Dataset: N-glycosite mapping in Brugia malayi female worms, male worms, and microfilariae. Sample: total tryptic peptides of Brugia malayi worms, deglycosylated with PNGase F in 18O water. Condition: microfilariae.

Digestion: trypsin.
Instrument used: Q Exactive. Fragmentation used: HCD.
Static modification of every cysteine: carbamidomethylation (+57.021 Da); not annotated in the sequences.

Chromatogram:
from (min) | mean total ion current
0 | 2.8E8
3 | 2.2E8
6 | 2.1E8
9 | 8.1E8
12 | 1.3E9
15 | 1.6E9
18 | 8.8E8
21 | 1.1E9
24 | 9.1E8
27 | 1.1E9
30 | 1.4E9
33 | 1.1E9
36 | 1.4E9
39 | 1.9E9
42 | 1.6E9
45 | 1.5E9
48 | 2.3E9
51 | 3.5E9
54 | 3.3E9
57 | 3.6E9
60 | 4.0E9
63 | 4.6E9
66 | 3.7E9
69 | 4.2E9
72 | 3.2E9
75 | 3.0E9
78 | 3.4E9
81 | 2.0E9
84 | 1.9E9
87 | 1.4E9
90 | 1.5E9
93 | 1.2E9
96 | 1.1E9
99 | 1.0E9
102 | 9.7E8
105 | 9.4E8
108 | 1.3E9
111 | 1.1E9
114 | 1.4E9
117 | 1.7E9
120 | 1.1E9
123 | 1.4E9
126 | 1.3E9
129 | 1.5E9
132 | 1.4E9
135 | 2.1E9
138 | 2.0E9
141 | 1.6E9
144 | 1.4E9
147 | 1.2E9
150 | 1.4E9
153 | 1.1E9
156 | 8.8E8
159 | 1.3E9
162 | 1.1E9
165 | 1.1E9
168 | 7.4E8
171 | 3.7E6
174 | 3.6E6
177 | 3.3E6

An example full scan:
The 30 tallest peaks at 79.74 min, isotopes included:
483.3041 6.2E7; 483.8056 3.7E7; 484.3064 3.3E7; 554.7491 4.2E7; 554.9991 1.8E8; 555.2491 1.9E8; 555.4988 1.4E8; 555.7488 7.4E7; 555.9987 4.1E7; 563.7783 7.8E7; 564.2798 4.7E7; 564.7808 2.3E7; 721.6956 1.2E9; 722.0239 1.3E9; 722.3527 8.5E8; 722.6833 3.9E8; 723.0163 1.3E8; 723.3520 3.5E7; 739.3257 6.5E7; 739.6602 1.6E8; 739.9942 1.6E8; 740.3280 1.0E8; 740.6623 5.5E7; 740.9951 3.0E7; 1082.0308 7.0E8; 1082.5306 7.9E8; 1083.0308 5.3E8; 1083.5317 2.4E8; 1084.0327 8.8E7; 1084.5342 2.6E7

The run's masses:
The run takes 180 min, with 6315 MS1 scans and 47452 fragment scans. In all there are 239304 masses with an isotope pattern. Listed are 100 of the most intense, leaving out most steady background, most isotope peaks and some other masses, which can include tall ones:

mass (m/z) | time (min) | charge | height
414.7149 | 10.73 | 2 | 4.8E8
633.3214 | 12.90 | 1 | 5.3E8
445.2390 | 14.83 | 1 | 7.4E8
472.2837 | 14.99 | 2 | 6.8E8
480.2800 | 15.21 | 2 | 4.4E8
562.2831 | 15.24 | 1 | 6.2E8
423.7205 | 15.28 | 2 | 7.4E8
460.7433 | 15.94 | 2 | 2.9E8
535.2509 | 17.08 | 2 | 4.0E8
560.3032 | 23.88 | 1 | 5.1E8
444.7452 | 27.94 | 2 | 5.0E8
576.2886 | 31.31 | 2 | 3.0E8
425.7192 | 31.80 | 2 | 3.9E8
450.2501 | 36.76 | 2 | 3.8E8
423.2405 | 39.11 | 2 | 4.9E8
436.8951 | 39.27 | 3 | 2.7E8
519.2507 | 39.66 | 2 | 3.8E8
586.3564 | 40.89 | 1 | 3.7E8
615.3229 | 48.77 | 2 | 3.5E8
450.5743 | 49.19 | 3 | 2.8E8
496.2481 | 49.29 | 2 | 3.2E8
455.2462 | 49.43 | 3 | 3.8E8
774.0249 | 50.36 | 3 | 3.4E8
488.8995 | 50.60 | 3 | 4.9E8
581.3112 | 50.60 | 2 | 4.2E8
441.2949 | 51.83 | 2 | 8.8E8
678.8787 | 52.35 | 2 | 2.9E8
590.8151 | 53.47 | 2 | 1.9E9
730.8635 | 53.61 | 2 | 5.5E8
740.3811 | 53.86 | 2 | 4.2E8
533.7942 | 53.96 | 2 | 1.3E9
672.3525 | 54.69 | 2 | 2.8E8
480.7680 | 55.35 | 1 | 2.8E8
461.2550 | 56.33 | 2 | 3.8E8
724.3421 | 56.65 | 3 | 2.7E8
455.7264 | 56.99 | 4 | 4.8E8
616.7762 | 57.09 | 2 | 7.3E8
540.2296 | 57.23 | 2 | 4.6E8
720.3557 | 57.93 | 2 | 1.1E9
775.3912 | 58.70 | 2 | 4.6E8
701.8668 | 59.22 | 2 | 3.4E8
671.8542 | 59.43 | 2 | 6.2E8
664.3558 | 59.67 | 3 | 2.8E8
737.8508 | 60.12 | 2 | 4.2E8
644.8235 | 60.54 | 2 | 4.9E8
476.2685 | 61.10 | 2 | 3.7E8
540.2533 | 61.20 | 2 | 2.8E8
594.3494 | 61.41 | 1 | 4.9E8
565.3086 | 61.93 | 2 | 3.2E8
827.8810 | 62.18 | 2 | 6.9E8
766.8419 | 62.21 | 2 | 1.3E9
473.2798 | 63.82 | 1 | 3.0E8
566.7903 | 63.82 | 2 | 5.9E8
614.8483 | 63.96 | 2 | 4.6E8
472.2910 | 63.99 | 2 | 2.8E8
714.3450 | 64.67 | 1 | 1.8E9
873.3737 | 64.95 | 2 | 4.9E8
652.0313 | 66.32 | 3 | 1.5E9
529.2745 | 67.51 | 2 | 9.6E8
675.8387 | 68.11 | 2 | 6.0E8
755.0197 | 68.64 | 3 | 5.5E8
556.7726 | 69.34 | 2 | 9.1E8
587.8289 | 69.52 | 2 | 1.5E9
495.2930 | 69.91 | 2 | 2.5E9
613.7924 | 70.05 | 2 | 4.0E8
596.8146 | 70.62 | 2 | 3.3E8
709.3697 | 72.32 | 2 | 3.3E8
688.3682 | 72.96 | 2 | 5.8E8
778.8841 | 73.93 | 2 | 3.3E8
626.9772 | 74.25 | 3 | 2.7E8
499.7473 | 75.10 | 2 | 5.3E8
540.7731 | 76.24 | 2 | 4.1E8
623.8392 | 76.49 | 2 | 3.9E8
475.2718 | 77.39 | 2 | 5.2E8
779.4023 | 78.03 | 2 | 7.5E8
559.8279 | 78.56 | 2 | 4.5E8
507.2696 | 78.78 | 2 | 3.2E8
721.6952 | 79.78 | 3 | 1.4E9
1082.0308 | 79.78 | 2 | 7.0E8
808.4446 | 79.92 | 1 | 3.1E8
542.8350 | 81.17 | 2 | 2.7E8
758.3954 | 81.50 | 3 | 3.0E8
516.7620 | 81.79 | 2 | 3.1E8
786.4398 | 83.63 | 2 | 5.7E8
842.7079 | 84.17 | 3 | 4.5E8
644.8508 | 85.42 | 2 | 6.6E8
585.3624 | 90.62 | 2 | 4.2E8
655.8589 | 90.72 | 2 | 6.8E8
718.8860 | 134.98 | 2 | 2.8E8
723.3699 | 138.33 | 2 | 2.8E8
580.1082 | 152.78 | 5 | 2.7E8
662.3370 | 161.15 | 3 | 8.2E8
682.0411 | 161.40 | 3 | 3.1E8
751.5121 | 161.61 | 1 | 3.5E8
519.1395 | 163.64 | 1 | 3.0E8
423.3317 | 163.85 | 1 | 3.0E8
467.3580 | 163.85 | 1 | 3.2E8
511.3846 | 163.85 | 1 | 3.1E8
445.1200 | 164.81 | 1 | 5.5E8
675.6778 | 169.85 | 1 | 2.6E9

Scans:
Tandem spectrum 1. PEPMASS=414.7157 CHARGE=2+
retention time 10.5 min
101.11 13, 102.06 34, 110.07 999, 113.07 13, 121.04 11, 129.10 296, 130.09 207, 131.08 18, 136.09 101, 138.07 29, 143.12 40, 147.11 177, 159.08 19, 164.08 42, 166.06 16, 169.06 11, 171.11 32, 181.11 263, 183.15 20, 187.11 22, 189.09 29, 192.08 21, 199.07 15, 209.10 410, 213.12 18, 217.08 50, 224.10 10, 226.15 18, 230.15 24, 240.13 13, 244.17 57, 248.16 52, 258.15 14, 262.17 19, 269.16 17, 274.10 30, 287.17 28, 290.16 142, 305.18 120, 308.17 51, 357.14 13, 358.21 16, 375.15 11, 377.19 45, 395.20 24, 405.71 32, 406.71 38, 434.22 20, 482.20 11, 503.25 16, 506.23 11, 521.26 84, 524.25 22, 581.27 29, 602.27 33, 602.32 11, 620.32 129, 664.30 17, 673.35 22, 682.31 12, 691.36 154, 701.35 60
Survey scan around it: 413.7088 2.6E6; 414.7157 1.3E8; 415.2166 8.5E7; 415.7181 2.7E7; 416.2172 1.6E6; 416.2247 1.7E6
Matched peaks: 147.11 is y1 | 248.16 is y2 | 305.18 is y3 | 434.22 is y4 | 521.26 is y5 | 620.32 is y6 | 691.36 is y7 | 209.10 is b2 | 308.17 is b3 | 395.20 is b4 | 524.25 is b5 | 581.27 is b6 | 682.31 is b7 | 129.10 is y1-H2O | 130.09 is y1-NH3 | 230.15 is y2-H2O | 287.17 is y3-H2O | 503.25 is y5-H2O | 602.32 is y6-H2O | 673.35 is y7-H2O | 290.16 is b3-H2O | 377.19 is b4-H2O | 506.23 is b5-H2O | 664.30 is b7-H2O | 181.11 is a2 | 405.71 is precursor-H2O²⁺ | 131.08 is internal GT-CO | 143.12 is internal AV-CO | 159.08 is internal GT | 171.11 is internal AV | 187.11 is internal VS | 189.09 is internal SE-CO | 199.07 is internal SE-H2O | 217.08 is internal SE | 240.13 is internal AVS-H2O | 258.15 is internal AVS | 274.10 is internal SEG | 375.15 is internal SEGT | 101.11 is imm K | 102.06 is imm E | 110.07 is imm H
Best hit: HAVSEGTK
Conf.: 99%
Alternative assignments: none close
From: Histone H2B (Bm2874, A0A0K0J7V2)

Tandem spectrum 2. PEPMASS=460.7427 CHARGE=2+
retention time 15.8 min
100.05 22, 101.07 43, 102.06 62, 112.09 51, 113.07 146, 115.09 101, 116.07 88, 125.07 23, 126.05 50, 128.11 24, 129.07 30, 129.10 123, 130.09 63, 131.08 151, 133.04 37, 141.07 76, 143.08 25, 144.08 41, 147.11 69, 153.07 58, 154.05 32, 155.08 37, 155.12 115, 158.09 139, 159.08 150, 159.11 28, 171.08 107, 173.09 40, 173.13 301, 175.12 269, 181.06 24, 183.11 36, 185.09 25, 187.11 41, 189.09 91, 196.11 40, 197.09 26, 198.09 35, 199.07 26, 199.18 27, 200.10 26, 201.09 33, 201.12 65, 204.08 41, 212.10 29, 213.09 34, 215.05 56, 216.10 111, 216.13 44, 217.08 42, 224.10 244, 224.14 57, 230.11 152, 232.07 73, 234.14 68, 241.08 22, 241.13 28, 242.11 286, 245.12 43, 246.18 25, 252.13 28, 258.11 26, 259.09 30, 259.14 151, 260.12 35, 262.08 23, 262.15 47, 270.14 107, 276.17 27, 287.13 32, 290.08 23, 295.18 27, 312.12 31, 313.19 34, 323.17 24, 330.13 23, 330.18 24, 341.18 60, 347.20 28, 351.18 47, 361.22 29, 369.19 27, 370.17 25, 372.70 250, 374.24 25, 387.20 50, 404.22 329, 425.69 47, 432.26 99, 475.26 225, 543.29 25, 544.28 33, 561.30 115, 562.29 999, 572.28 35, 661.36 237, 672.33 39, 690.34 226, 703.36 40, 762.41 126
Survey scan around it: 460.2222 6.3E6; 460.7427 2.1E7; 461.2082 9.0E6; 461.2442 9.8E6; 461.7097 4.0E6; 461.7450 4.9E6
Matched peaks: 175.12 is y1 | 276.17 is y2 | 347.20 is y3 | 404.22 is y4 | 475.26 is y5 | 562.29 is y6 | 661.36 is y7 | 762.41 is y8 | 159.08 is b2 | 260.12 is b3 | 158.09 is y1-NH3 | 259.14 is y2-NH3 | 330.18 is y3-NH3 | 387.20 is y4-NH3 | 544.28 is y6-H2O | 372.70 is y8-H2O²⁺ | 141.07 is b2-H2O | 242.11 is b3-H2O | 341.18 is b4-H2O | 131.08 is a2 | 101.07 is internal AG-CO | 129.07 is internal AG | 155.08 is internal AT-H2O | 159.11 is internal VS-CO | 171.08 is internal ST-H2O | 173.09 is internal AT | 173.13 is internal TV-CO | 183.11 is internal TV-H2O | 187.11 is internal VS | 189.09 is internal ST | 198.09 is internal SAG-H2O | 200.10 is internal AGA | 201.12 is internal TV | 212.10 is internal GAT-H2O | 216.10 is internal SAG | 230.11 is internal GAT | 287.13 is internal SAGA | 112.09 is imm R-NH3
Best hit: ASTVSAGATR
Conf.: 99%
Alternative assignments: none close
From: Linker histone H1 and H5 family protein (Bm1_04110, A8NJZ5)

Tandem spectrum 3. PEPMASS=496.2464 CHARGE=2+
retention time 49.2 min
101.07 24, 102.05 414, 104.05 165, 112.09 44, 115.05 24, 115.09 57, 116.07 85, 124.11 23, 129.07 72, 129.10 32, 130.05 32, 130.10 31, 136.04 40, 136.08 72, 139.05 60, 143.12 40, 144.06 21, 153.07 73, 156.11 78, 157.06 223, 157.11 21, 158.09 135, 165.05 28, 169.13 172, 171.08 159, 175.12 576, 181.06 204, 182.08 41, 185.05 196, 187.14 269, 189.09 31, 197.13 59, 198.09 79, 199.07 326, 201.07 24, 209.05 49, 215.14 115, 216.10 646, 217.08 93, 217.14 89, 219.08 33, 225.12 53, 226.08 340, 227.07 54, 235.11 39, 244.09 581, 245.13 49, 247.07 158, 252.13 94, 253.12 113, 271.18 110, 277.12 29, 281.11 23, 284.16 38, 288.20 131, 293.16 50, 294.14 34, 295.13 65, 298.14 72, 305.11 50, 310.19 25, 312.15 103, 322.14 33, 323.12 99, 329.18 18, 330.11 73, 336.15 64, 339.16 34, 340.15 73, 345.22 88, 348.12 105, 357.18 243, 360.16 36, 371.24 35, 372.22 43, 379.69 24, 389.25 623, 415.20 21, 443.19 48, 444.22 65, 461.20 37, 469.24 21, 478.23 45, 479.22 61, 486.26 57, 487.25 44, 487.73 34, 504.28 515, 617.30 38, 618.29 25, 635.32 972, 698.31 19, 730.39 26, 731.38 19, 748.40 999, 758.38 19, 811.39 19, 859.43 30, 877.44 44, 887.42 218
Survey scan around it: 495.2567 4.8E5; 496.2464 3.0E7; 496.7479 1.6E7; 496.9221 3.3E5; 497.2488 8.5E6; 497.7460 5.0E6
Matched peaks: 175.12 is y1 | 288.20 is y2 | 389.25 is y3 | 504.28 is y4 | 635.32 is y5 | 748.40 is y6 | 877.44 is y7 | 244.09 is b2 | 357.18 is b3 | 157.11 is y1-H2O | 158.09 is y1-NH3 | 271.18 is y2-NH3 | 371.24 is y3-H2O | 372.22 is y3-NH3 | 486.26 is y4-H2O | 617.30 is y5-H2O | 618.29 is y5-NH3 | 730.39 is y6-H2O | 731.38 is y6-NH3 | 859.43 is y7-H2O | 226.08 is b2-H2O | 227.07 is b2-NH3 | 339.16 is b3-H2O | 340.15 is b3-NH3 | 216.10 is a2 | 329.18 is a3 | 487.73 is precursor-NH3²⁺ | 187.14 is internal TI-CO | 189.09 is internal DT-CO | 197.13 is internal TI-H2O | 199.07 is internal DT-H2O | 215.14 is internal TI | 217.08 is internal DT | 217.14 is internal LM-CO | 219.08 is internal MD-CO | 245.13 is internal LM | 247.07 is internal MD | 330.11 is internal MDT-H2O | 348.12 is internal MDT | 360.16 is internal LMD | 461.20 is internal LMDT | 102.05 is imm E | 104.05 is imm M | 112.09 is imm R-NH3
Best hit: NELMDTIR
Conf.: 99%
Alternative assignments: none close
From: Bm10631 (17DIII, Q71TT6)

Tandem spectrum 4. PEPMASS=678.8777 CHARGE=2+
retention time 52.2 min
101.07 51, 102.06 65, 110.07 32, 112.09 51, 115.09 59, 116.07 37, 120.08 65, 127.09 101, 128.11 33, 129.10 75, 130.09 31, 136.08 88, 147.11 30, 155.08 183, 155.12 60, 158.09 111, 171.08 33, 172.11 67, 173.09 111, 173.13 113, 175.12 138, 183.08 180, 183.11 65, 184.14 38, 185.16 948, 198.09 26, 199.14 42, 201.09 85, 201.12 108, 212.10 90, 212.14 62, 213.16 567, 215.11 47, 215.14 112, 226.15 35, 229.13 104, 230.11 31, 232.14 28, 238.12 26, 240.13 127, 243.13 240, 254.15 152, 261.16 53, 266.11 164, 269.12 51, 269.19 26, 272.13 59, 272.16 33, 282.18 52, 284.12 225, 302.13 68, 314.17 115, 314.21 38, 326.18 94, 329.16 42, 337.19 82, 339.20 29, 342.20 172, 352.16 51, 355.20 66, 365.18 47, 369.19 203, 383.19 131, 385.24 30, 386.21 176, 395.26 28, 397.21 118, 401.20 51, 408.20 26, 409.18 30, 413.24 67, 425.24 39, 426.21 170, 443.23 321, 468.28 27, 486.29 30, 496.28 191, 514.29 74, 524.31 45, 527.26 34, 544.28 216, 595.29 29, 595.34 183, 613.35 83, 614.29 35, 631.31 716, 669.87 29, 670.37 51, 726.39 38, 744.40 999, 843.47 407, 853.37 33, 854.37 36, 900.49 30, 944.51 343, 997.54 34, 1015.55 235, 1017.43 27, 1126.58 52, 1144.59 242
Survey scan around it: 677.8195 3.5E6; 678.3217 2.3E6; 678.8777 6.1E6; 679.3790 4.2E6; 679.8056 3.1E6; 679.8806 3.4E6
Matched peaks: 175.12 is y1 | 232.14 is y2 | 386.21 is y4 | 443.23 is y5 | 544.28 is y6 | 631.31 is y7 | 744.40 is y8 | 843.47 is y9 | 944.51 is y10 | 1015.55 is y11 | 1144.59 is y12 | 213.16 is b2 | 342.20 is b3 | 413.24 is b4 | 514.29 is b5 | 613.35 is b6 | 158.09 is y1-NH3 | 215.11 is y2-NH3 | 272.13 is y3-NH3 | 369.19 is y4-NH3 | 426.21 is y5-NH3 | 527.26 is y6-NH3 | 614.29 is y7-NH3 | 726.39 is y8-H2O | 997.54 is y11-H2O | 1126.58 is y12-H2O | 496.28 is b5-H2O | 595.34 is b6-H2O | 185.16 is a2 | 314.21 is a3 | 385.24 is a4 | 486.29 is a5 | 669.87 is precursor-H2O²⁺ | 127.09 is internal GP-CO | 155.08 is internal GP | 173.09 is internal AT | 173.13 is internal TV-CO | 183.08 is internal EA-H2O | 183.11 is internal TV-H2O | 201.09 is internal EA | 201.12 is internal TV | 212.10 is internal GPG | 215.14 is internal LE-CO | 243.13 is internal LE | 254.15 is internal ATV-H2O | 269.12 is internal GPGG | 272.16 is internal ATV | 284.12 is internal EAT-H2O | 302.13 is internal EAT | 314.17 is internal LEA | 401.20 is internal EATV | 102.06 is imm E | 112.09 is imm R-NH3
Best hit: VLEATVISTGPGGR
Conf.: 99%
Alternative assignments: none close
From: 10 kDa heat shock protein, mitochondrial (Bm13879, A0A1I9GCQ5)

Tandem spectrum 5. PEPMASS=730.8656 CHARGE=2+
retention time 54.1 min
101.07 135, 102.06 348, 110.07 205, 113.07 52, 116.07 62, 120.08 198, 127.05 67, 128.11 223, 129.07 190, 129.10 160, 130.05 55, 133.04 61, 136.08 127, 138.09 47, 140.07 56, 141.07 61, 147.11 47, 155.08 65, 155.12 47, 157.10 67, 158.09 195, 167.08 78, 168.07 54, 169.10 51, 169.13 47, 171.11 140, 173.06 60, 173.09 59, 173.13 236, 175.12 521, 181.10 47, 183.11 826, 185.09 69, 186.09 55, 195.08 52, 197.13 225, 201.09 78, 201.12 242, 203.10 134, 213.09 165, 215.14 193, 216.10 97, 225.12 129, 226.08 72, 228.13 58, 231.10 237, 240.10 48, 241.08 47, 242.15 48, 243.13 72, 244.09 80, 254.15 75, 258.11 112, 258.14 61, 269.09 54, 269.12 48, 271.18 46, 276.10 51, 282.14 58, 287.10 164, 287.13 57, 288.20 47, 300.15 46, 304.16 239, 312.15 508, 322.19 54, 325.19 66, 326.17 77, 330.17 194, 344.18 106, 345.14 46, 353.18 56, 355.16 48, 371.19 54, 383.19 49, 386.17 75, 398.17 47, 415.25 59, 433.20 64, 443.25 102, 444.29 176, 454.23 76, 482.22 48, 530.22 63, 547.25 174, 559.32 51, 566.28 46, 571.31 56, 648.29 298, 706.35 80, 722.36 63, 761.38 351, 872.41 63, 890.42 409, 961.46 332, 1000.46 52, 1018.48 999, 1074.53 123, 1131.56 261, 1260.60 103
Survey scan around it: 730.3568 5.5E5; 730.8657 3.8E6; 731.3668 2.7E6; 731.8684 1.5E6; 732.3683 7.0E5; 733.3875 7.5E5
Matched peaks: 175.12 is y1 | 304.16 is y2 | 433.20 is y3 | 547.25 is y4 | 648.29 is y5 | 761.38 is y6 | 890.42 is y7 | 961.46 is y8 | 1018.48 is y9 | 1131.56 is y10 | 566.28 is y10²⁺ | 1260.60 is y11 | 201.12 is b2 | 330.17 is b3 | 443.25 is b4 | 571.31 is b6 | 158.09 is y1-NH3 | 287.13 is y2-NH3 | 530.22 is y4-NH3 | 872.41 is y7-H2O | 1000.46 is y9-H2O | 183.11 is b2-H2O | 312.15 is b3-H2O | 173.13 is a2 | 415.25 is a4 | 722.36 is precursor-NH3²⁺ | 101.07 is internal GA-CO | 129.07 is internal GA | 171.11 is internal LG | 173.09 is internal AE-CO | 197.13 is internal LT-H2O | 201.09 is internal AE | 203.10 is internal TE-CO | 213.09 is internal TE-H2O | 215.14 is internal LT | 216.10 is internal TN | 225.12 is internal EL-H2O | 226.08 is internal NE-H2O | 231.10 is internal TE | 240.10 is internal GAE-H2O | 242.15 is internal LGA | 243.13 is internal EL | 244.09 is internal NE | 258.11 is internal GAE | 282.14 is internal ELG-H2O | 300.15 is internal ELG | 326.17 is internal TEL-H2O | 344.18 is internal TEL | 345.14 is internal TNE | 371.19 is internal ELGA | 102.06 is imm E
Best hit: VTELGAELTNEER
Conf.: 99%
Alternative assignments: none close
From: 14-3-3-like protein 2, putative (Bm4259, A0A1P6C0L3)

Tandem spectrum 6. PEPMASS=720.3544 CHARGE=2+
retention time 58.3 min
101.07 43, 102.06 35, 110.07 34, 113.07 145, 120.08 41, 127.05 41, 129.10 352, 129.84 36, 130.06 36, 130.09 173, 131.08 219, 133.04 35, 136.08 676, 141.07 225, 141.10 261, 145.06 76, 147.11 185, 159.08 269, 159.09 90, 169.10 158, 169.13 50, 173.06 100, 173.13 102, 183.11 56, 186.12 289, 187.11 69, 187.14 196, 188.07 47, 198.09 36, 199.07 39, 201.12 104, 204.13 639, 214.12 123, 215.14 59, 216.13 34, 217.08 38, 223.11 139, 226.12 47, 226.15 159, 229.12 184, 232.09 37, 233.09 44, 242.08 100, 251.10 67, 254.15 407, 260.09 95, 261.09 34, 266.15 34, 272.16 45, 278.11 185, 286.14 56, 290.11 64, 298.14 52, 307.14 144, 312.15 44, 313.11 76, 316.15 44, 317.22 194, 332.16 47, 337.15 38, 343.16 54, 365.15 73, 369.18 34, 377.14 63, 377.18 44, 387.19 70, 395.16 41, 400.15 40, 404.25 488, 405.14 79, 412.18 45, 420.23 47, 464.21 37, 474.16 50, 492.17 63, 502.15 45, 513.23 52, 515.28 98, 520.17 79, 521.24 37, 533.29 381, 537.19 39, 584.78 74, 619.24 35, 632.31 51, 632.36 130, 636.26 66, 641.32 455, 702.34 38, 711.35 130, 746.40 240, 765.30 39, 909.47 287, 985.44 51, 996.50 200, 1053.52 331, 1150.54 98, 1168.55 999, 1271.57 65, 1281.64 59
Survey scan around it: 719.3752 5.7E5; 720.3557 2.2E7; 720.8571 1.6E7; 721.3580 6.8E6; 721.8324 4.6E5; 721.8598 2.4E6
Matched peaks: 147.11 is y1 | 204.13 is y2 | 317.22 is y3 | 404.25 is y4 | 533.29 is y5 | 632.36 is y6 | 746.40 is y7 | 909.47 is y8 | 996.50 is y9 | 1053.52 is y10 | 1168.55 is y11 | 584.78 is y11²⁺ | 1281.64 is y12 | 641.32 is y12²⁺ | 159.08 is b2 | 272.16 is b3 | 387.19 is b4 | 129.10 is y1-H2O | 130.09 is y1-NH3 | 186.12 is y2-H2O | 187.11 is y2-NH3 | 515.28 is y5-H2O | 1150.54 is y11-H2O | 632.31 is y12-H2O²⁺ | 141.07 is b2-H2O | 254.15 is b3-H2O | 369.18 is b4-H2O | 513.23 is b6-H2O | 131.08 is a2 | 711.35 is precursor-H2O²⁺ | 127.05 is internal GS-H2O | 145.06 is internal GS | 173.06 is internal DG | 173.13 is internal SL-CO | 183.11 is internal SL-H2O | 187.14 is internal TI-CO | 199.07 is internal ES-H2O | 201.12 is internal SL | 214.12 is internal NV | 215.14 is internal TI | 217.08 is internal ES | 223.11 is internal SY-CO | 229.12 is internal ID | 233.09 is internal SY-H2O | 242.08 is internal DGS-H2O | 251.10 is internal SY | 260.09 is internal DGS | 278.11 is internal YN | 286.14 is internal IDG | 298.14 is internal VES-H2O | 316.15 is internal VES | 343.16 is internal NVE | 365.15 is internal SYN | 377.18 is internal YNV | 464.21 is internal SYNV | 102.06 is imm E | 136.08 is imm Y
Best hit: GTIDGSYNVESLGK
Conf.: 99%
Alternative assignments: none close
From: Endochitinase (P29030)

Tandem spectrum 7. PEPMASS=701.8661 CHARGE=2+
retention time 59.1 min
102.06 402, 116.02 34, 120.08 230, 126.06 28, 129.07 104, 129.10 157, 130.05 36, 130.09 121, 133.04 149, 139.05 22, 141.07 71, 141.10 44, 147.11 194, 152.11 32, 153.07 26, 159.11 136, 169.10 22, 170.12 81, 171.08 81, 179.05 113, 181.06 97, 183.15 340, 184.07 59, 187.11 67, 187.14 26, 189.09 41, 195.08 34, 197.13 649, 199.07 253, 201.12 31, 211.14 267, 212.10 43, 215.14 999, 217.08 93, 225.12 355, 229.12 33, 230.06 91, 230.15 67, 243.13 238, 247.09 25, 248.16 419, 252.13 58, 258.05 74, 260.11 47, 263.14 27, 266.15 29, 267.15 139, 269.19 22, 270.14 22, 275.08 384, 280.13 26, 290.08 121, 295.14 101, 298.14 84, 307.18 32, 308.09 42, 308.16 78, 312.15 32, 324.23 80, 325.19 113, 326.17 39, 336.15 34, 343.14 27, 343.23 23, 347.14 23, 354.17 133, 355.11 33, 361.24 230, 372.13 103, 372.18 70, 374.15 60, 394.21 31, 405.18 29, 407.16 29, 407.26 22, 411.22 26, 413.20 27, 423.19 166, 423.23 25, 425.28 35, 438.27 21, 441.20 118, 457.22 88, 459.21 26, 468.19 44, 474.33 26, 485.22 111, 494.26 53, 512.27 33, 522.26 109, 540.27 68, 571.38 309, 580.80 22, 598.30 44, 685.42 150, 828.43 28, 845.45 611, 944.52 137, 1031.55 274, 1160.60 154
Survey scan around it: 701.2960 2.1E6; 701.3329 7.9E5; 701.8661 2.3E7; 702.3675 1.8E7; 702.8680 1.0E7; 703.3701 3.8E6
Matched peaks: 147.11 is y1 | 248.16 is y2 | 361.24 is y3 | 474.33 is y4 | 571.38 is y5 | 685.42 is y6 | 845.45 is y7 | 423.23 is y7²⁺ | 944.52 is y8 | 1031.55 is y9 | 1160.60 is y10 | 580.80 is y10²⁺ | 243.13 is b2 | 372.18 is b3 | 459.21 is b4 | 129.10 is y1-H2O | 130.09 is y1-NH3 | 230.15 is y2-H2O | 343.23 is y3-H2O | 828.43 is y7-NH3 | 225.12 is b2-H2O | 354.17 is b3-H2O | 441.20 is b4-H2O | 540.27 is b5-H2O | 102.06 is a1 | 215.14 is a2 | 159.11 is internal SV-CO | 169.10 is internal SV-H2O | 183.15 is internal PI-CO | 187.11 is internal SV | 189.09 is internal ES-CO | 199.07 is internal ES-H2O | 211.14 is internal PI | 212.10 is internal NP | 217.08 is internal ES | 247.09 is internal CN-CO | 260.11 is internal VC | 275.08 is internal CN | 324.23 is internal PII | 325.19 is internal NPI | 347.14 is internal SVC | 372.13 is internal CNP | 374.15 is internal VCN | 425.28 is internal PIIT | 438.27 is internal NPII | 485.22 is internal CNPI | 133.04 is imm C(cam)
Best hit: ELESVCNPIITK
Conf.: 99%
Alternative assignments: none close
From: Heat shock 70 kDa protein (HSP70, P27541)

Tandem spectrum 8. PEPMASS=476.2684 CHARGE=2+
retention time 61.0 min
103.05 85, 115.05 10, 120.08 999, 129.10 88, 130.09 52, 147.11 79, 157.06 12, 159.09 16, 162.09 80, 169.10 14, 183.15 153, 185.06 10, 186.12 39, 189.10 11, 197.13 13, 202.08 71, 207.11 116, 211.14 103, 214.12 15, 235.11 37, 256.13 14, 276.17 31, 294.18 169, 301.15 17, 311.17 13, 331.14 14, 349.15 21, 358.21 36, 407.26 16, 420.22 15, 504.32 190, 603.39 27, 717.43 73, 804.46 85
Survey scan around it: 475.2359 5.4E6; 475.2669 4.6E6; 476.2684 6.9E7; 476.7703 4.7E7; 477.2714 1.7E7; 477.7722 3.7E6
Matched peaks: 147.11 is y1 | 294.18 is y2 | 407.26 is y3 | 504.32 is y4 | 603.39 is y5 | 717.43 is y6 | 804.46 is y7 | 235.11 is b2 | 349.15 is b3 | 129.10 is y1-H2O | 130.09 is y1-NH3 | 276.17 is y2-H2O | 331.14 is b3-H2O | 207.11 is a2 | 183.15 is internal PI-CO | 186.12 is internal NV-CO | 197.13 is internal VP | 202.08 is internal SN | 211.14 is internal PI | 214.12 is internal NV | 301.15 is internal SNV | 311.17 is internal NVP | 358.21 is internal PIF | 120.08 is imm F
Best hit: FSNVPIFK
Conf.: 99%
Alternative assignments: none close
From: Asparagine--tRNA ligase, cytoplasmic (Bma-nars-1.6, A0A4E9FJW9)

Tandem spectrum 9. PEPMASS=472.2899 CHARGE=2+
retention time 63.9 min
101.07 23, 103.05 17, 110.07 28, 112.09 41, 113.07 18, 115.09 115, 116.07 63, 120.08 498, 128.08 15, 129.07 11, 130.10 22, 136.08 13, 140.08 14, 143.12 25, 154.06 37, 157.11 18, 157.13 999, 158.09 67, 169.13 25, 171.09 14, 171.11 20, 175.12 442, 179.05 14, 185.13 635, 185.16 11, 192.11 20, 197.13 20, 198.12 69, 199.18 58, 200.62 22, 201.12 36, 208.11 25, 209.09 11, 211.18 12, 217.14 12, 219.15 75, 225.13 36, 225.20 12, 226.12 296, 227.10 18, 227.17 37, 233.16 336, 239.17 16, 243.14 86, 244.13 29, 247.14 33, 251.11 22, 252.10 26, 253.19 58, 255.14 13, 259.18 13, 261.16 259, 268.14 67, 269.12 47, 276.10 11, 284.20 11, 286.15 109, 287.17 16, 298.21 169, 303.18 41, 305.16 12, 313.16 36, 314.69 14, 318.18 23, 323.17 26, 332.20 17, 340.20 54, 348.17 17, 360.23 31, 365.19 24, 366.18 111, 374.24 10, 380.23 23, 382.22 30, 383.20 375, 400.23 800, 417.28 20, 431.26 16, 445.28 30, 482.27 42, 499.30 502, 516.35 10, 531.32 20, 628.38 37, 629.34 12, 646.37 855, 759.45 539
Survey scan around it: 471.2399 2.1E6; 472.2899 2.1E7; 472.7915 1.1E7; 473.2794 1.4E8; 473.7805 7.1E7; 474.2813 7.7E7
Matched peaks: 175.12 is y1 | 303.18 is y2 | 400.23 is y3 | 499.30 is y4 | 646.37 is y5 | 759.45 is y6 | 380.23 is y6²⁺ | 185.13 is b2 | 298.21 is b3 | 445.28 is b4 | 157.11 is y1-H2O | 158.09 is y1-NH3 | 286.15 is y2-NH3 | 382.22 is y3-H2O | 383.20 is y3-NH3 | 482.27 is y4-NH3 | 629.34 is y5-NH3 | 157.13 is a2 | 417.28 is a4 | 169.13 is internal VP-CO | 197.13 is internal VP | 198.12 is internal PQ-CO | 199.18 is internal LL-CO | 219.15 is internal FV-CO | 226.12 is internal PQ | 227.17 is internal LL | 233.16 is internal LF-CO | 247.14 is internal FV | 261.16 is internal LF | 360.23 is internal LFV | 374.24 is internal LLF | 101.07 is imm Q | 112.09 is imm R-NH3 | 120.08 is imm F
Best hit: ALLFVPQR
Conf.: 99%
Alternative assignments: none close
From: Heat shock protein 90 (bma-hsp-90, A0A0H5S7Y7)

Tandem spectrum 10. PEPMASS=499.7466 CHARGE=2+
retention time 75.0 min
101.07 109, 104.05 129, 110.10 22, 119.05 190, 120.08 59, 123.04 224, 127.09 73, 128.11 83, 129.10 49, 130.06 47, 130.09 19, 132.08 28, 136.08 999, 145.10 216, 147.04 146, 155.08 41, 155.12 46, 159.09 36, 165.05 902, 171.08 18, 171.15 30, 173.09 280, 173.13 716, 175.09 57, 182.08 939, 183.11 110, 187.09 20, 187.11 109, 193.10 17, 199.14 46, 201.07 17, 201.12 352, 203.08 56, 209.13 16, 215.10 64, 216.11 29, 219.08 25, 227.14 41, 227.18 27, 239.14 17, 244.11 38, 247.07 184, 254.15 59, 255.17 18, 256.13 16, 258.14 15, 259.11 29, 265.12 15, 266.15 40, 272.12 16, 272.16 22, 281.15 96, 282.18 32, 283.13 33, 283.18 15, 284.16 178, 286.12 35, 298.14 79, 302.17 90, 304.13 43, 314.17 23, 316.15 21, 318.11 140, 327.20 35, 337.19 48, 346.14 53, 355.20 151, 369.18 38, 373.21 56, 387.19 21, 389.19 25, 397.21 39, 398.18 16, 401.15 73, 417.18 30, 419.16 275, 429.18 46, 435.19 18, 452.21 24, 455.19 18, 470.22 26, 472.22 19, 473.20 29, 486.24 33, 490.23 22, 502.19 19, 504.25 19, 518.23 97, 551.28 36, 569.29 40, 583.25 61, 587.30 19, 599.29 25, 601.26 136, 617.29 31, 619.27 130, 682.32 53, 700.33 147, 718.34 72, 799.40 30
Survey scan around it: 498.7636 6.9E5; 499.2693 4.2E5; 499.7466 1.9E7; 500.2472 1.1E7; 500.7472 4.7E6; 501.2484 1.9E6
Matched peaks: 182.08 is y1 | 281.15 is y2 | 201.12 is b2 | 302.17 is b3 | 373.21 is b4 | 504.25 is b5 | 619.27 is b6 | 718.34 is b7 | 183.11 is b2-H2O | 284.16 is b3-H2O | 355.20 is b4-H2O | 486.24 is b5-H2O | 601.26 is b6-H2O | 700.33 is b7-H2O | 799.40 is b8-H2O | 173.13 is a2 | 145.10 is internal TA-CO | 155.08 is internal TA-H2O | 171.15 is internal VV-CO | 173.09 is internal TA | 175.09 is internal AM-CO | 187.11 is internal DV-CO | 199.14 is internal VV | 203.08 is internal AM | 215.10 is internal DV | 219.08 is internal MD-CO | 247.07 is internal MD | 254.15 is internal VTA-H2O | 272.16 is internal VTA | 286.12 is internal TAM-H2O | 304.13 is internal TAM | 314.17 is internal DVV | 318.11 is internal AMD | 346.14 is internal MDV | 417.18 is internal AMDV | 419.16 is internal TAMD | 104.05 is imm M | 136.08 is imm Y
Best hit: TVTAMDVVY
Conf.: 99%
Alternative assignments: none close
From: Histone H4 (Bm4113, A0A1P6C053)

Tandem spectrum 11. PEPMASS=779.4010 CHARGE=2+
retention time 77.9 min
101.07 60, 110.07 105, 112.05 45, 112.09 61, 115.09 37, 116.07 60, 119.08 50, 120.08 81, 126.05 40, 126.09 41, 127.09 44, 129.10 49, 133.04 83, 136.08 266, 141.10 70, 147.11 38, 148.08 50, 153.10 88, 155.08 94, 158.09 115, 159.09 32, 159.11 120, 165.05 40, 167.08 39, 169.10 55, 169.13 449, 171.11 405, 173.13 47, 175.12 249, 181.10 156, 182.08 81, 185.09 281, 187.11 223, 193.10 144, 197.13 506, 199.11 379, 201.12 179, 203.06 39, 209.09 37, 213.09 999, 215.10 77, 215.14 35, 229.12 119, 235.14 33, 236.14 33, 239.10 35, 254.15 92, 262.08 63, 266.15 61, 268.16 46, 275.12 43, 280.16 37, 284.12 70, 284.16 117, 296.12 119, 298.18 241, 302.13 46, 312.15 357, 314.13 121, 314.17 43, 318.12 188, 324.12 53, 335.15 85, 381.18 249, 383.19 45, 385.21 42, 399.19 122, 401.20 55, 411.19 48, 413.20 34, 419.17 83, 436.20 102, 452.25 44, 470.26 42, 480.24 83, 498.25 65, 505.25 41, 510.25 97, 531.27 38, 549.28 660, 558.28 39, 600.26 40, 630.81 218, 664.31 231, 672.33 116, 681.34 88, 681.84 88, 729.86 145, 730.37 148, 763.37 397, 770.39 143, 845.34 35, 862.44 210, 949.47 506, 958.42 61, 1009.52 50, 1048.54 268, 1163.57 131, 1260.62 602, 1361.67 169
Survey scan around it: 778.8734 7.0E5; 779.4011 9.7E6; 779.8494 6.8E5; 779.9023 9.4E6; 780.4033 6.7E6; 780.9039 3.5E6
Matched peaks: 175.12 is y1 | 335.15 is y2 | 436.20 is y3 | 549.28 is y4 | 664.31 is y5 | 763.37 is y6 | 862.44 is y7 | 949.47 is y8 | 1048.54 is y9 | 1163.57 is y10 | 1260.62 is y11 | 630.81 is y11²⁺ | 1361.67 is y12 | 681.34 is y12²⁺ | 729.86 is y13²⁺ | 197.13 is b2 | 298.18 is b3 | 510.25 is b5 | 1009.52 is b10 | 158.09 is y1-NH3 | 318.12 is y2-NH3 | 419.17 is y3-NH3 | 531.27 is y4-H2O | 672.33 is y12-H2O²⁺ | 280.16 is b3-H2O | 169.13 is a2 | 770.39 is precursor-H2O²⁺ | 159.11 is internal VS-CO | 169.10 is internal VS-H2O | 171.11 is internal PT-CO | 181.10 is internal PT-H2O | 185.09 is internal PD-CO | 187.11 is internal VS | 199.11 is internal PT | 201.12 is internal DL-CO | 213.09 is internal PD | 215.10 is internal DV | 215.14 is internal LT | 229.12 is internal DL | 262.08 is internal TC | 284.12 is internal DVS-H2O | 296.12 is internal TPD-H2O | 302.13 is internal DVS | 312.15 is internal PDV | 314.13 is internal TPD | 314.17 is internal VVD | 399.19 is internal PDVS | 401.20 is internal DVSV | 411.19 is internal PTPD | 413.20 is internal TPDV | 498.25 is internal PDVSV | 112.09 is imm R-NH3 | 133.04 is imm C(cam) | 681.84 is y12²⁺+i | 730.37 is y13²⁺+i
Best hit: VPTPDVSVVDLTCR
Conf.: 99%
Alternative assignments: none close
From: Glyceraldehyde-3-phosphate dehydrogenase (G3PD, P48812)

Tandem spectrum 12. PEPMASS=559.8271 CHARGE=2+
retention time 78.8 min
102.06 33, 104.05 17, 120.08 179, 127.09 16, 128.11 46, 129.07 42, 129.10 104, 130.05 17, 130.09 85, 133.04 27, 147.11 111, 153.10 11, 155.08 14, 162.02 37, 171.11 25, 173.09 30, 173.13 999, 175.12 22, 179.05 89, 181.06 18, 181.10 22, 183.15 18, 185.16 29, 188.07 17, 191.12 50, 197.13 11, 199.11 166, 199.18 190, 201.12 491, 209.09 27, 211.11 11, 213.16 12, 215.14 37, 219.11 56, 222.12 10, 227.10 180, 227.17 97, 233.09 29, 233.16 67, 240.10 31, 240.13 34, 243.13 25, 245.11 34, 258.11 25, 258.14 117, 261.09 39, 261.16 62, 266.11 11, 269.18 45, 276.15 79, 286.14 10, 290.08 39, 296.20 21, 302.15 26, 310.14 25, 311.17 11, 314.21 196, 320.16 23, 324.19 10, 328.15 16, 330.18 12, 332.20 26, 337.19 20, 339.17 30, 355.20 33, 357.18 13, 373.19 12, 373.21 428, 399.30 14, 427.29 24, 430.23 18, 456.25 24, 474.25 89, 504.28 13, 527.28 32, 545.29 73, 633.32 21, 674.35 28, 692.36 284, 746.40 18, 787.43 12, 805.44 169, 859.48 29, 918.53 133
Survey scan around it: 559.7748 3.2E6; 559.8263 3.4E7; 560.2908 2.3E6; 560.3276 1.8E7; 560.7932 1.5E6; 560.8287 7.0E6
Matched peaks: 147.11 is y1 | 276.15 is y2 | 373.21 is y3 | 474.25 is y4 | 545.29 is y5 | 692.36 is y6 | 805.44 is y7 | 918.53 is y8 | 201.12 is b2 | 314.21 is b3 | 427.29 is b4 | 129.10 is y1-H2O | 130.09 is y1-NH3 | 258.14 is y2-H2O | 355.20 is y3-H2O | 456.25 is y4-H2O | 527.28 is y5-H2O | 674.35 is y6-H2O | 787.43 is y7-H2O | 296.20 is b3-H2O | 173.13 is a2 | 399.30 is a4 | 155.08 is internal AT-H2O | 171.11 is internal TP-CO | 173.09 is internal AT | 181.10 is internal TP-H2O | 191.12 is internal FA-CO | 199.11 is internal TP | 199.18 is internal LL-CO | 209.09 is internal PE-H2O | 219.11 is internal FA | 227.10 is internal PE | 227.17 is internal LL | 233.16 is internal IF-CO | 261.16 is internal IF | 302.15 is internal FAT-H2O | 310.14 is internal TPE-H2O | 320.16 is internal FAT | 328.15 is internal TPE | 332.20 is internal IFA | 102.06 is imm E | 120.08 is imm F
Best hit: SLLIFATPEK
Conf.: 99%
Alternative assignments: none close
From: Galectin (Bma-lec-2, A0A0H5S1P8)

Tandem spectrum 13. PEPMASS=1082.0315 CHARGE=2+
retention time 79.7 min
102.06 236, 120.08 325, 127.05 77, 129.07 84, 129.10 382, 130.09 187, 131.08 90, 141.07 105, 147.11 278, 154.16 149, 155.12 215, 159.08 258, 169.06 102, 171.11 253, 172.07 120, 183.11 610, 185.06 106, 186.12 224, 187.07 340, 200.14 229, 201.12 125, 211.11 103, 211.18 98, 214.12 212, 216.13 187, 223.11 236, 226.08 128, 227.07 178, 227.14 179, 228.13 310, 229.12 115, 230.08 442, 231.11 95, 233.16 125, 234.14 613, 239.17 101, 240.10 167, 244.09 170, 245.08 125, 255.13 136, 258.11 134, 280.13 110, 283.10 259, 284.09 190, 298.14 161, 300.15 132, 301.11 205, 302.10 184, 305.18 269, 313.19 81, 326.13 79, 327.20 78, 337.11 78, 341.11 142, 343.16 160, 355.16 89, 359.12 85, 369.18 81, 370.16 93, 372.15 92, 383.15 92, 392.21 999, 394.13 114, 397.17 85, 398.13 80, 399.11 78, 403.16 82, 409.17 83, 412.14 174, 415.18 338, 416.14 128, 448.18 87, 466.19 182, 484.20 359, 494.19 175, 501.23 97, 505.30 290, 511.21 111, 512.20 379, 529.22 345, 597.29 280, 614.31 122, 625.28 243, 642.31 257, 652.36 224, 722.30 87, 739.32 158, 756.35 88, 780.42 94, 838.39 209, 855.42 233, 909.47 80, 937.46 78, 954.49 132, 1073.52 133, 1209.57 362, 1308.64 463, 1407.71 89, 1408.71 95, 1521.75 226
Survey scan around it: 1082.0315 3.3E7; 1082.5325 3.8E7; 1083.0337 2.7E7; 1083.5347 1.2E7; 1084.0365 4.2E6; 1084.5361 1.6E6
Matched peaks: 147.11 is y1 | 234.14 is y2 | 305.18 is y3 | 392.21 is y4 | 505.30 is y5 | 652.36 is y6 | 780.42 is y7 | 909.47 is y8 | 1209.57 is y11 | 1308.64 is y12 | 1407.71 is y13 | 1521.75 is y14 | 171.11 is b2 | 300.15 is b3 | 415.18 is b4 | 529.22 is b5 | 642.31 is b6 | 756.35 is b7 | 855.42 is b8 | 954.49 is b9 | 129.10 is y1-H2O | 130.09 is y1-NH3 | 216.13 is y2-H2O | 397.17 is b4-H2O | 511.21 is b5-H2O | 512.20 is b5-NH3 | 625.28 is b6-NH3 | 739.32 is b7-NH3 | 838.39 is b8-NH3 | 937.46 is b9-NH3 | 501.23 is a5 | 614.31 is a6 | 1073.52 is precursor-NH3²⁺ | 131.08 is internal SA-CO | 141.07 is internal SA-H2O | 159.08 is internal SA | 169.06 is internal GE-H2O | 172.07 is internal GN | 183.11 is internal IS-H2O | 186.12 is internal NV-CO | 187.07 is internal GE | 200.14 is internal NI-CO | 201.12 is internal IS | 211.11 is internal VE-H2O | 214.12 is internal NV | 226.08 is internal NE-H2O | 227.07 is internal ED-H2O | 228.13 is internal NI | 229.12 is internal VE | 230.08 is internal DN | 240.10 is internal EQ-H2O | 244.09 is internal NE | 245.08 is internal ED | 258.11 is internal EQ | 283.10 is internal EGN-H2O | 284.09 is internal GED-H2O | 301.11 is internal EGN | 302.10 is internal GED | 313.19 is internal NVV | 327.20 is internal INV | 341.11 is internal EDN-H2O | 343.16 is internal DNI | 359.12 is internal EDN | 372.15 is internal NEQ | 416.14 is internal GEDN | 102.06 is imm E | 120.08 is imm F | 1408.71 is y13+i
Best hit: LGEDNINVVEGNEQFISASK
Conf.: 99%
Alternative assignments: none close
From: Serine protease 1 (PRSS1, P00760, Bos taurus), a common contaminant

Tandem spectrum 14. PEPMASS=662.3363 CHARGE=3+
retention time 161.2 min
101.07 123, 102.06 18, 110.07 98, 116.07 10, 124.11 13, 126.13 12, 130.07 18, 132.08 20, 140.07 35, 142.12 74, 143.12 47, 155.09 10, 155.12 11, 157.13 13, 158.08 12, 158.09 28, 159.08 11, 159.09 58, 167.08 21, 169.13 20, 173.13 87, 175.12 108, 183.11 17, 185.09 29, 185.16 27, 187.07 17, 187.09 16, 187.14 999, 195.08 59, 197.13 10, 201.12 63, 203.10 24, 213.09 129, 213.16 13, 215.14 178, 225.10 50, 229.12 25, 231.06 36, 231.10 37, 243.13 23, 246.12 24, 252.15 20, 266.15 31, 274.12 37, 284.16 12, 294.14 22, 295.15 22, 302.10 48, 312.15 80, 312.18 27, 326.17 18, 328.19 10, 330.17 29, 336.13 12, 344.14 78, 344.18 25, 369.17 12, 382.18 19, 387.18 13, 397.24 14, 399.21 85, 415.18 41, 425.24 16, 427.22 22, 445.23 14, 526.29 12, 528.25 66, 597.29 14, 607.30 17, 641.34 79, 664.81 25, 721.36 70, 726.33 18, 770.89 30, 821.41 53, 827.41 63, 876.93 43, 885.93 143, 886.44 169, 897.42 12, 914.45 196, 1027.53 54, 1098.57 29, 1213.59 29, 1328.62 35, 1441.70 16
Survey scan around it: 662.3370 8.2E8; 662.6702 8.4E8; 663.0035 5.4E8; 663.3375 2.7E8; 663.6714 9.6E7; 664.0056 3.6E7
Matched peaks: 175.12 is y1 | 312.18 is y2 | 399.21 is y3 | 528.25 is y4 | 641.34 is y5 | 827.41 is y6 | 914.45 is y7 | 1027.53 is y8 | 1098.57 is y9 | 1213.59 is y10 | 607.30 is y10²⁺ | 1328.62 is y11 | 664.81 is y11²⁺ | 1441.70 is y12 | 721.36 is y12²⁺ | 770.89 is y13²⁺ | 821.41 is y14²⁺ | 885.93 is y15²⁺ | 215.14 is b2 | 344.18 is b3 | 445.23 is b4 | 158.09 is y1-NH3 | 295.15 is y2-NH3 | 382.18 is y3-NH3 | 897.42 is y7-NH3 | 876.93 is y15-H2O²⁺ | 197.13 is b2-H2O | 326.17 is b3-H2O | 427.22 is b4-H2O | 526.29 is b5-H2O | 187.14 is a2 | 159.08 is internal DA-CO | 173.13 is internal TV-CO | 183.11 is internal TV-H2O | 185.16 is internal VL-CO | 187.07 is internal DA | 201.12 is internal TV | 203.10 is internal ET-CO | 213.09 is internal ET-H2O | 213.16 is internal VL | 225.10 is internal SH | 229.12 is internal LD | 231.06 is internal DD | 231.10 is internal ET | 243.13 is internal IE | 246.12 is internal SW-CO | 274.12 is internal SW | 302.10 is internal DDA | 312.15 is internal ETV-H2O | 328.19 is internal VLD | 330.17 is internal ETV | 344.14 is internal LDD | 415.18 is internal LDDA | 102.06 is imm E | 110.07 is imm H | 159.09 is imm W | 886.44 is y15²⁺+i
Best hit: TIETVLDDAISWLESHR
Conf.: 99%
Alternative assignments: none close
From: Endoplasmic reticulum chaperone BIP (Bm13661, A0A4E9F3R8)

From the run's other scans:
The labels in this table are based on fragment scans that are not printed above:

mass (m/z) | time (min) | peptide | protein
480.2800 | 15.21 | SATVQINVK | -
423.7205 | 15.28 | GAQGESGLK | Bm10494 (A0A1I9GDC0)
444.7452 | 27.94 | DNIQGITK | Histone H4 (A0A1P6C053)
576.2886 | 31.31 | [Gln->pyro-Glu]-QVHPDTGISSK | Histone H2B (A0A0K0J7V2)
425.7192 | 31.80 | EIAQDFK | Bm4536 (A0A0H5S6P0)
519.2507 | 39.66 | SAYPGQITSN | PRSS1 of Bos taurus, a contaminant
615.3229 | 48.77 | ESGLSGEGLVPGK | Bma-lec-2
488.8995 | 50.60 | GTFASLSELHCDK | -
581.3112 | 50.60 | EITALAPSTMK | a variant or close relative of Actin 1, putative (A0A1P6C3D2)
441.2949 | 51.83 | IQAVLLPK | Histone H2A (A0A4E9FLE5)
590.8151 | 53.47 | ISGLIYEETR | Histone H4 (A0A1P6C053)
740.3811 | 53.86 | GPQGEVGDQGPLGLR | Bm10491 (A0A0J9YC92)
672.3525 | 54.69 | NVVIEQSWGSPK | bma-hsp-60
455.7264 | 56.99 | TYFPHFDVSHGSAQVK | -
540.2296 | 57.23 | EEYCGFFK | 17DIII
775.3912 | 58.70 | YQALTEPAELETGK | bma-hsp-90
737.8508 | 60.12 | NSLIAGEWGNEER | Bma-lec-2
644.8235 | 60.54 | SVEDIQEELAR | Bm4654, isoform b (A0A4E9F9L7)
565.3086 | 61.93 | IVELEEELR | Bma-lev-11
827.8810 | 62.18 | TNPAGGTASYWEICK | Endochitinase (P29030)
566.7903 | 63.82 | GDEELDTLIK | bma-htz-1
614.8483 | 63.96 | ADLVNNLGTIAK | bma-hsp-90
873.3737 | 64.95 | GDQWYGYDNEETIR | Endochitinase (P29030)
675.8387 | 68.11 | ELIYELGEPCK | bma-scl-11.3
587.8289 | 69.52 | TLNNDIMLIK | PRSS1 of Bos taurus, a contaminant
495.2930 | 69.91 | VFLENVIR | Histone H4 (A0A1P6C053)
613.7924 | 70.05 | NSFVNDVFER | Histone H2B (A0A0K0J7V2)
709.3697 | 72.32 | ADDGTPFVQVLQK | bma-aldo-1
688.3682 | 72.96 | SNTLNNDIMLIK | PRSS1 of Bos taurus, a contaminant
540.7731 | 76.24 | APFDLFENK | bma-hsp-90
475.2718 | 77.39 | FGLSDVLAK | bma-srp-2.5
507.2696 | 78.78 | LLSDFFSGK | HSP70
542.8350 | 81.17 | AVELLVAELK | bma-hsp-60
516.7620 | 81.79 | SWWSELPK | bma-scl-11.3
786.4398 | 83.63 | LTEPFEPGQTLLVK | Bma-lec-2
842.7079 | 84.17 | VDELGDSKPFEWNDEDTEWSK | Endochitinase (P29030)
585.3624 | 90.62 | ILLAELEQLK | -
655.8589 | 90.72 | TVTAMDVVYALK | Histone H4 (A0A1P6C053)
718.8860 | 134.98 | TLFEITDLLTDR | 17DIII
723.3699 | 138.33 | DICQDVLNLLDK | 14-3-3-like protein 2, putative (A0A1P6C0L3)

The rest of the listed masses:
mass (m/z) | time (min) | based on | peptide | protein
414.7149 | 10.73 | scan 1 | HAVSEGTK | Histone H2B (A0A0K0J7V2)
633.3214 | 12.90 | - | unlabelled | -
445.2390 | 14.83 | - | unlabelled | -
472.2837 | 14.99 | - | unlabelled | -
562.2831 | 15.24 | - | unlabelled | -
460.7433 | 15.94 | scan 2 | ASTVSAGATR | Linker histone H1 and H5 family protein (A8NJZ5)
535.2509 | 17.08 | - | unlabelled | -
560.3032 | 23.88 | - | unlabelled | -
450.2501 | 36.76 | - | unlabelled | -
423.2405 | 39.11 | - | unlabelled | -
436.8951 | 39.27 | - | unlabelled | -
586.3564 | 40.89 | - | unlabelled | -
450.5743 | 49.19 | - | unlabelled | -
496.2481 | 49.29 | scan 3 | NELMDTIR | 17DIII
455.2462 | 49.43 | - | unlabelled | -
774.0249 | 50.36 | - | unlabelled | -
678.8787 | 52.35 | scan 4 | VLEATVISTGPGGR | 10 kDa heat shock protein, mitochondrial (A0A1I9GCQ5)
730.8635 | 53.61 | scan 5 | VTELGAELTNEER | 14-3-3-like protein 2, putative (A0A1P6C0L3)
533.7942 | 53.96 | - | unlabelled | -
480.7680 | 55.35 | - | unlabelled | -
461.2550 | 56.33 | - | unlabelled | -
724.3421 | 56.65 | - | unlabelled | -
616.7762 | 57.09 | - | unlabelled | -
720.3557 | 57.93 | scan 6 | GTIDGSYNVESLGK | Endochitinase (P29030)
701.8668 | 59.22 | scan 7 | ELESVCNPIITK | HSP70
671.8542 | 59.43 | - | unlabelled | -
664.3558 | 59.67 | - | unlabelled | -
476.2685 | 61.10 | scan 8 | FSNVPIFK | Bma-nars-1.6
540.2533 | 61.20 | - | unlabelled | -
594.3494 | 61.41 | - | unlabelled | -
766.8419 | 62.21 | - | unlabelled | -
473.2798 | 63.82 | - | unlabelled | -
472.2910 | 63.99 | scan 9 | ALLFVPQR | bma-hsp-90
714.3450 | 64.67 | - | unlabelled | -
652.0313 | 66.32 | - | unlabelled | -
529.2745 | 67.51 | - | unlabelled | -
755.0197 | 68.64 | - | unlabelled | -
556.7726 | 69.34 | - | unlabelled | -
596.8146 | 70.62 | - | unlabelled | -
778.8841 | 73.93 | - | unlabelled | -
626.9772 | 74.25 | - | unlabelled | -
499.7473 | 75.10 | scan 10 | TVTAMDVVY | Histone H4 (A0A1P6C053)
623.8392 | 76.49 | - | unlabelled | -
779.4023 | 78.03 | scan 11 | VPTPDVSVVDLTCR | G3PD
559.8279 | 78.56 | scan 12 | SLLIFATPEK | Bma-lec-2
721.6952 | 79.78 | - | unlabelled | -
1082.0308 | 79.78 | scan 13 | LGEDNINVVEGNEQFISASK | PRSS1 of Bos taurus, a contaminant
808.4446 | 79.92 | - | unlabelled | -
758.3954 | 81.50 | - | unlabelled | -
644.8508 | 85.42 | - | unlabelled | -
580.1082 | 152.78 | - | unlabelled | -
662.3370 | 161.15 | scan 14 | TIETVLDDAISWLESHR | Endoplasmic reticulum chaperone BIP (A0A4E9F3R8)
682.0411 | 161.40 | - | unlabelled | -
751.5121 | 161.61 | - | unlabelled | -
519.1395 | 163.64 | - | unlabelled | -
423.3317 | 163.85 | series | probably an ethoxylated polymer, in a series 44.026 Da apart in neutral mass | -
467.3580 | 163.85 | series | probably an ethoxylated polymer, in a series 44.026 Da apart in neutral mass | -
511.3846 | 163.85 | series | probably an ethoxylated polymer, in a series 44.026 Da apart in neutral mass | -
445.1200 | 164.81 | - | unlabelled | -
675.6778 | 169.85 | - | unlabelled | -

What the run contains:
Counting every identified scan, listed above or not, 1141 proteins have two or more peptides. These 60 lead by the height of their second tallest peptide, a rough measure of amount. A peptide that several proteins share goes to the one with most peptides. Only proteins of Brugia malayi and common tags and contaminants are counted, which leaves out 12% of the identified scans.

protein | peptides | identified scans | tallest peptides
Histone H4 (Bm4113, A0A1P6C053) | 14 | 98 | 2.5E9 1.9E9 6.8E8
Histone H2A (Bm9762, A0A4E9FLE5) | 22 | 90 | 1.5E9 8.8E8 2.5E8
Serine protease 1 (PRSS1, P00760, Bos taurus), a common contaminant | 34 | 106 | 1.5E9 7.0E8 5.8E8
Endochitinase (P29030) | 39 | 205 | 1.1E9 6.9E8 4.9E8
14-3-3-like protein 2, putative (Bm4259, A0A1P6C0L3) | 22 | 57 | 5.5E8 4.9E8 2.8E8
Histone H2B (Bm2874, A0A0K0J7V2) | 12 | 51 | 2.1E9 4.8E8 4.0E8
Heat shock protein 90 (bma-hsp-90, A0A0H5S7Y7) | 44 | 92 | 6.3E8 4.6E8 4.6E8
Galectin (Bma-lec-2, A0A0H5S1P8) | 22 | 70 | 5.7E8 4.5E8 4.2E8
Actin 1, putative (Bm9237, A0A1P6C3D2) | 36 | 98 | 1.6E9 4.2E8 4.1E8
Bm4536 (Bm4536, A0A0H5S6P0) | 12 | 26 | 4.3E8 3.9E8 8.5E7
Heat shock 70 kDa protein (HSP70, P27541) | 54 | 115 | 4.7E8 3.4E8 3.4E8
Bm10631 (17DIII, Q71TT6) | 17 | 59 | 4.6E8 3.2E8 2.8E8
Bm4233, isoform a (bma-scl-11.3, A0A0J9Y762) | 21 | 50 | 6.0E8 3.1E8 2.1E8
Heat shock protein 60 (bma-hsp-60, A0A0K0JMP9) | 30 | 97 | 2.8E8 2.7E8 1.9E8
Elongation factor 1-alpha (Bm5195, A0A1I9G191) | 28 | 76 | 2.9E8 2.6E8 1.5E8
Bm1988, isoform b (bma-srp-2.5, A0A0J9XMW6) | 18 | 60 | 5.2E8 2.2E8 1.6E8
Bm8701 (Bm8701, A0A0H5S1Y9) | 14 | 29 | 2.1E8 2.1E8 8.0E7
Fructose-bisphosphate aldolase (bma-aldo-1, A0A0H5S7G0) | 32 | 73 | 3.3E8 1.9E8 1.7E8
Enolase (W5XWA0) | 26 | 77 | 2.4E8 1.8E8 1.7E8
Paramyosin (Q01202) | 54 | 93 | 1.7E8 1.6E8 1.5E8
BMA-LEV-11, isoform e (Bma-lev-11, A0A0J9YBS9) | 16 | 16 | 3.2E8 1.6E8 9.2E7
Bm9359 (Bm9359, A0A0J9YC28) | 3 | 9 | 2.3E8 1.6E8 6.4E6
10 kDa heat shock protein, mitochondrial (Bm13879, A0A1I9GCQ5) | 5 | 8 | 2.9E8 1.6E8 2.3E7
Endoplasmic reticulum chaperone BIP (Bm13661, A0A4E9F3R8) | 27 | 56 | 8.2E8 1.5E8 1.2E8
ADP/ATP translocase (Bm5459, A0A0I9N461) | 25 | 48 | 2.1E8 1.5E8 9.7E7
ATP synthase subunit beta (bma-atp-2, A0A0H5SQ34) | 23 | 63 | 1.7E8 1.4E8 1.2E8
Cathepsin L-like cysteine proteinase (Bm-CPL-2, Q8IU32) | 24 | 46 | 1.4E8 1.4E8 1.3E8
BMA-MLC-3 (Bma-mlc-3, A0A4E9F0X4) | 12 | 22 | 2.2E8 1.4E8 7.8E7
Glyceraldehyde-3-phosphate dehydrogenase (G3PD, P48812) | 34 | 79 | 7.5E8 1.3E8 8.5E7
Asparagine--tRNA ligase, cytoplasmic (Bma-nars-1.6, A0A4E9FJW9) | 25 | 44 | 3.7E8 1.3E8 1.1E8
ATP synthase subunit alpha (Bm13837, A0A0K0IZ73) | 19 | 33 | 1.8E8 1.3E8 1.2E8
Bm10495 (Bm10495, A0A1P6CFM9) | 4 | 10 | 1.5E8 1.3E8 2.5E7
Phosphoglycerate kinase (bma-pgk-1, A0A0H5S3P5) | 21 | 46 | 2.0E8 1.2E8 1.1E8
Peroxiredoxin 2 (tsa-2, Q17172) | 13 | 26 | 3.7E8 1.2E8 4.9E7
BMA-RAB-1 (bma-rab-1, A0A0H5S8N4) | 10 | 18 | 1.6E8 1.2E8 7.5E7
Probable voltage-dependent anion-selective channel, putative (Bma-vdac-1, A0A4E9ETX3) | 8 | 15 | 1.6E8 1.2E8 5.2E7
Tubulin alpha chain (Bm2748, A0A4E9EU60) | 21 | 44 | 2.0E8 1.0E8 6.3E7
BMA-UNC-54 (bma-unc-54.2, A0A0K0JD94) | 104 | 135 | 2.3E8 9.9E7 9.3E7
Bm7382, isoform b (Bm7382, A0A1I9G0R5) | 9 | 14 | 1.0E8 9.9E7 7.2E7
Myosin heavy chain B (MHC B), putative (Bm3307, A0A4E9FJB5) | 84 | 129 | 4.1E8 9.8E7 9.5E7
Macrophage migration inhibitory factor homolog (Bm1_28435, P91850) | 9 | 10 | 1.1E8 9.8E7 5.1E7
Glutathione S-transferase (Bma-gst-1, A0A0H5S7P0) | 9 | 11 | 1.0E8 9.1E7 2.5E7
Cahepsin L-like non-peptiedase homolog (Q75PZ6) | 17 | 31 | 9.5E7 9.0E7 8.6E7
Bm8240 (Bm8240, A0A1I9G8U9) | 12 | 31 | 8.9E7 8.6E7 6.1E7
S-methyl-5'-thioadenosine phosphorylase (Bm1716, A0A0K0J2R9) | 13 | 18 | 1.1E8 8.6E7 6.0E7
Malate dehydrogenase (bma-mdh-2, A0A0H5SP26) | 19 | 48 | 1.2E8 8.5E7 5.7E7
RNA helicase (bma-hel-1, A0A0K0IYM5) | 17 | 26 | 1.3E8 8.5E7 3.2E7
BMA-LMN-1, isoform c (Bma-lmn-1, A0A1I9G628) | 31 | 35 | 1.0E8 7.9E7 5.1E7
Cytosol aminopeptidase domain-containing protein (Bma-lap-2, A0A4E9FSX9) | 23 | 33 | 1.1E8 7.9E7 7.8E7
D-lactate dehydratase (Bm1804, A0A0H5S602) | 13 | 28 | 1.3E8 7.7E7 6.5E7
Thioredoxin (trx, Q8T4L1) | 9 | 12 | 8.7E7 7.7E7 3.7E7
vesicle-fusing ATPase (Bm1994, A0A0J9XXY9) | 31 | 49 | 8.2E7 7.6E7 6.7E7
Peroxiredoxin 1 (TSA1, P48822) | 8 | 14 | 8.8E7 7.6E7 5.2E7
Barrier-to-autointegration factor 1 (Bma-baf-1, A0A0K0J385) | 7 | 14 | 1.6E8 7.5E7 2.9E7
inorganic diphosphatase (bma-pyp-1, A0A0H5S079) | 16 | 36 | 1.1E8 7.3E7 4.4E7
Linker histone H1 and H5 family protein (Bm1_04110, A8NJZ5) | 8 | 10 | 2.9E8 7.2E7 7.1E7
Glucose-6-phosphate isomerase (bma-gpi-1, A0A0I9NC48) | 17 | 25 | 8.4E7 7.0E7 3.7E7
Bm5901 (Bma-cmd-1, A0A0H5S8Z7) | 4 | 5 | 1.2E8 6.7E7 5.0E7
1-Cys peroxiredoxin (Q9U5A0) | 14 | 16 | 1.4E8 6.5E7 5.1E7
GTP-binding nuclear protein Ran (Bm1_44725, P38542) | 11 | 14 | 1.3E8 6.4E7 4.7E7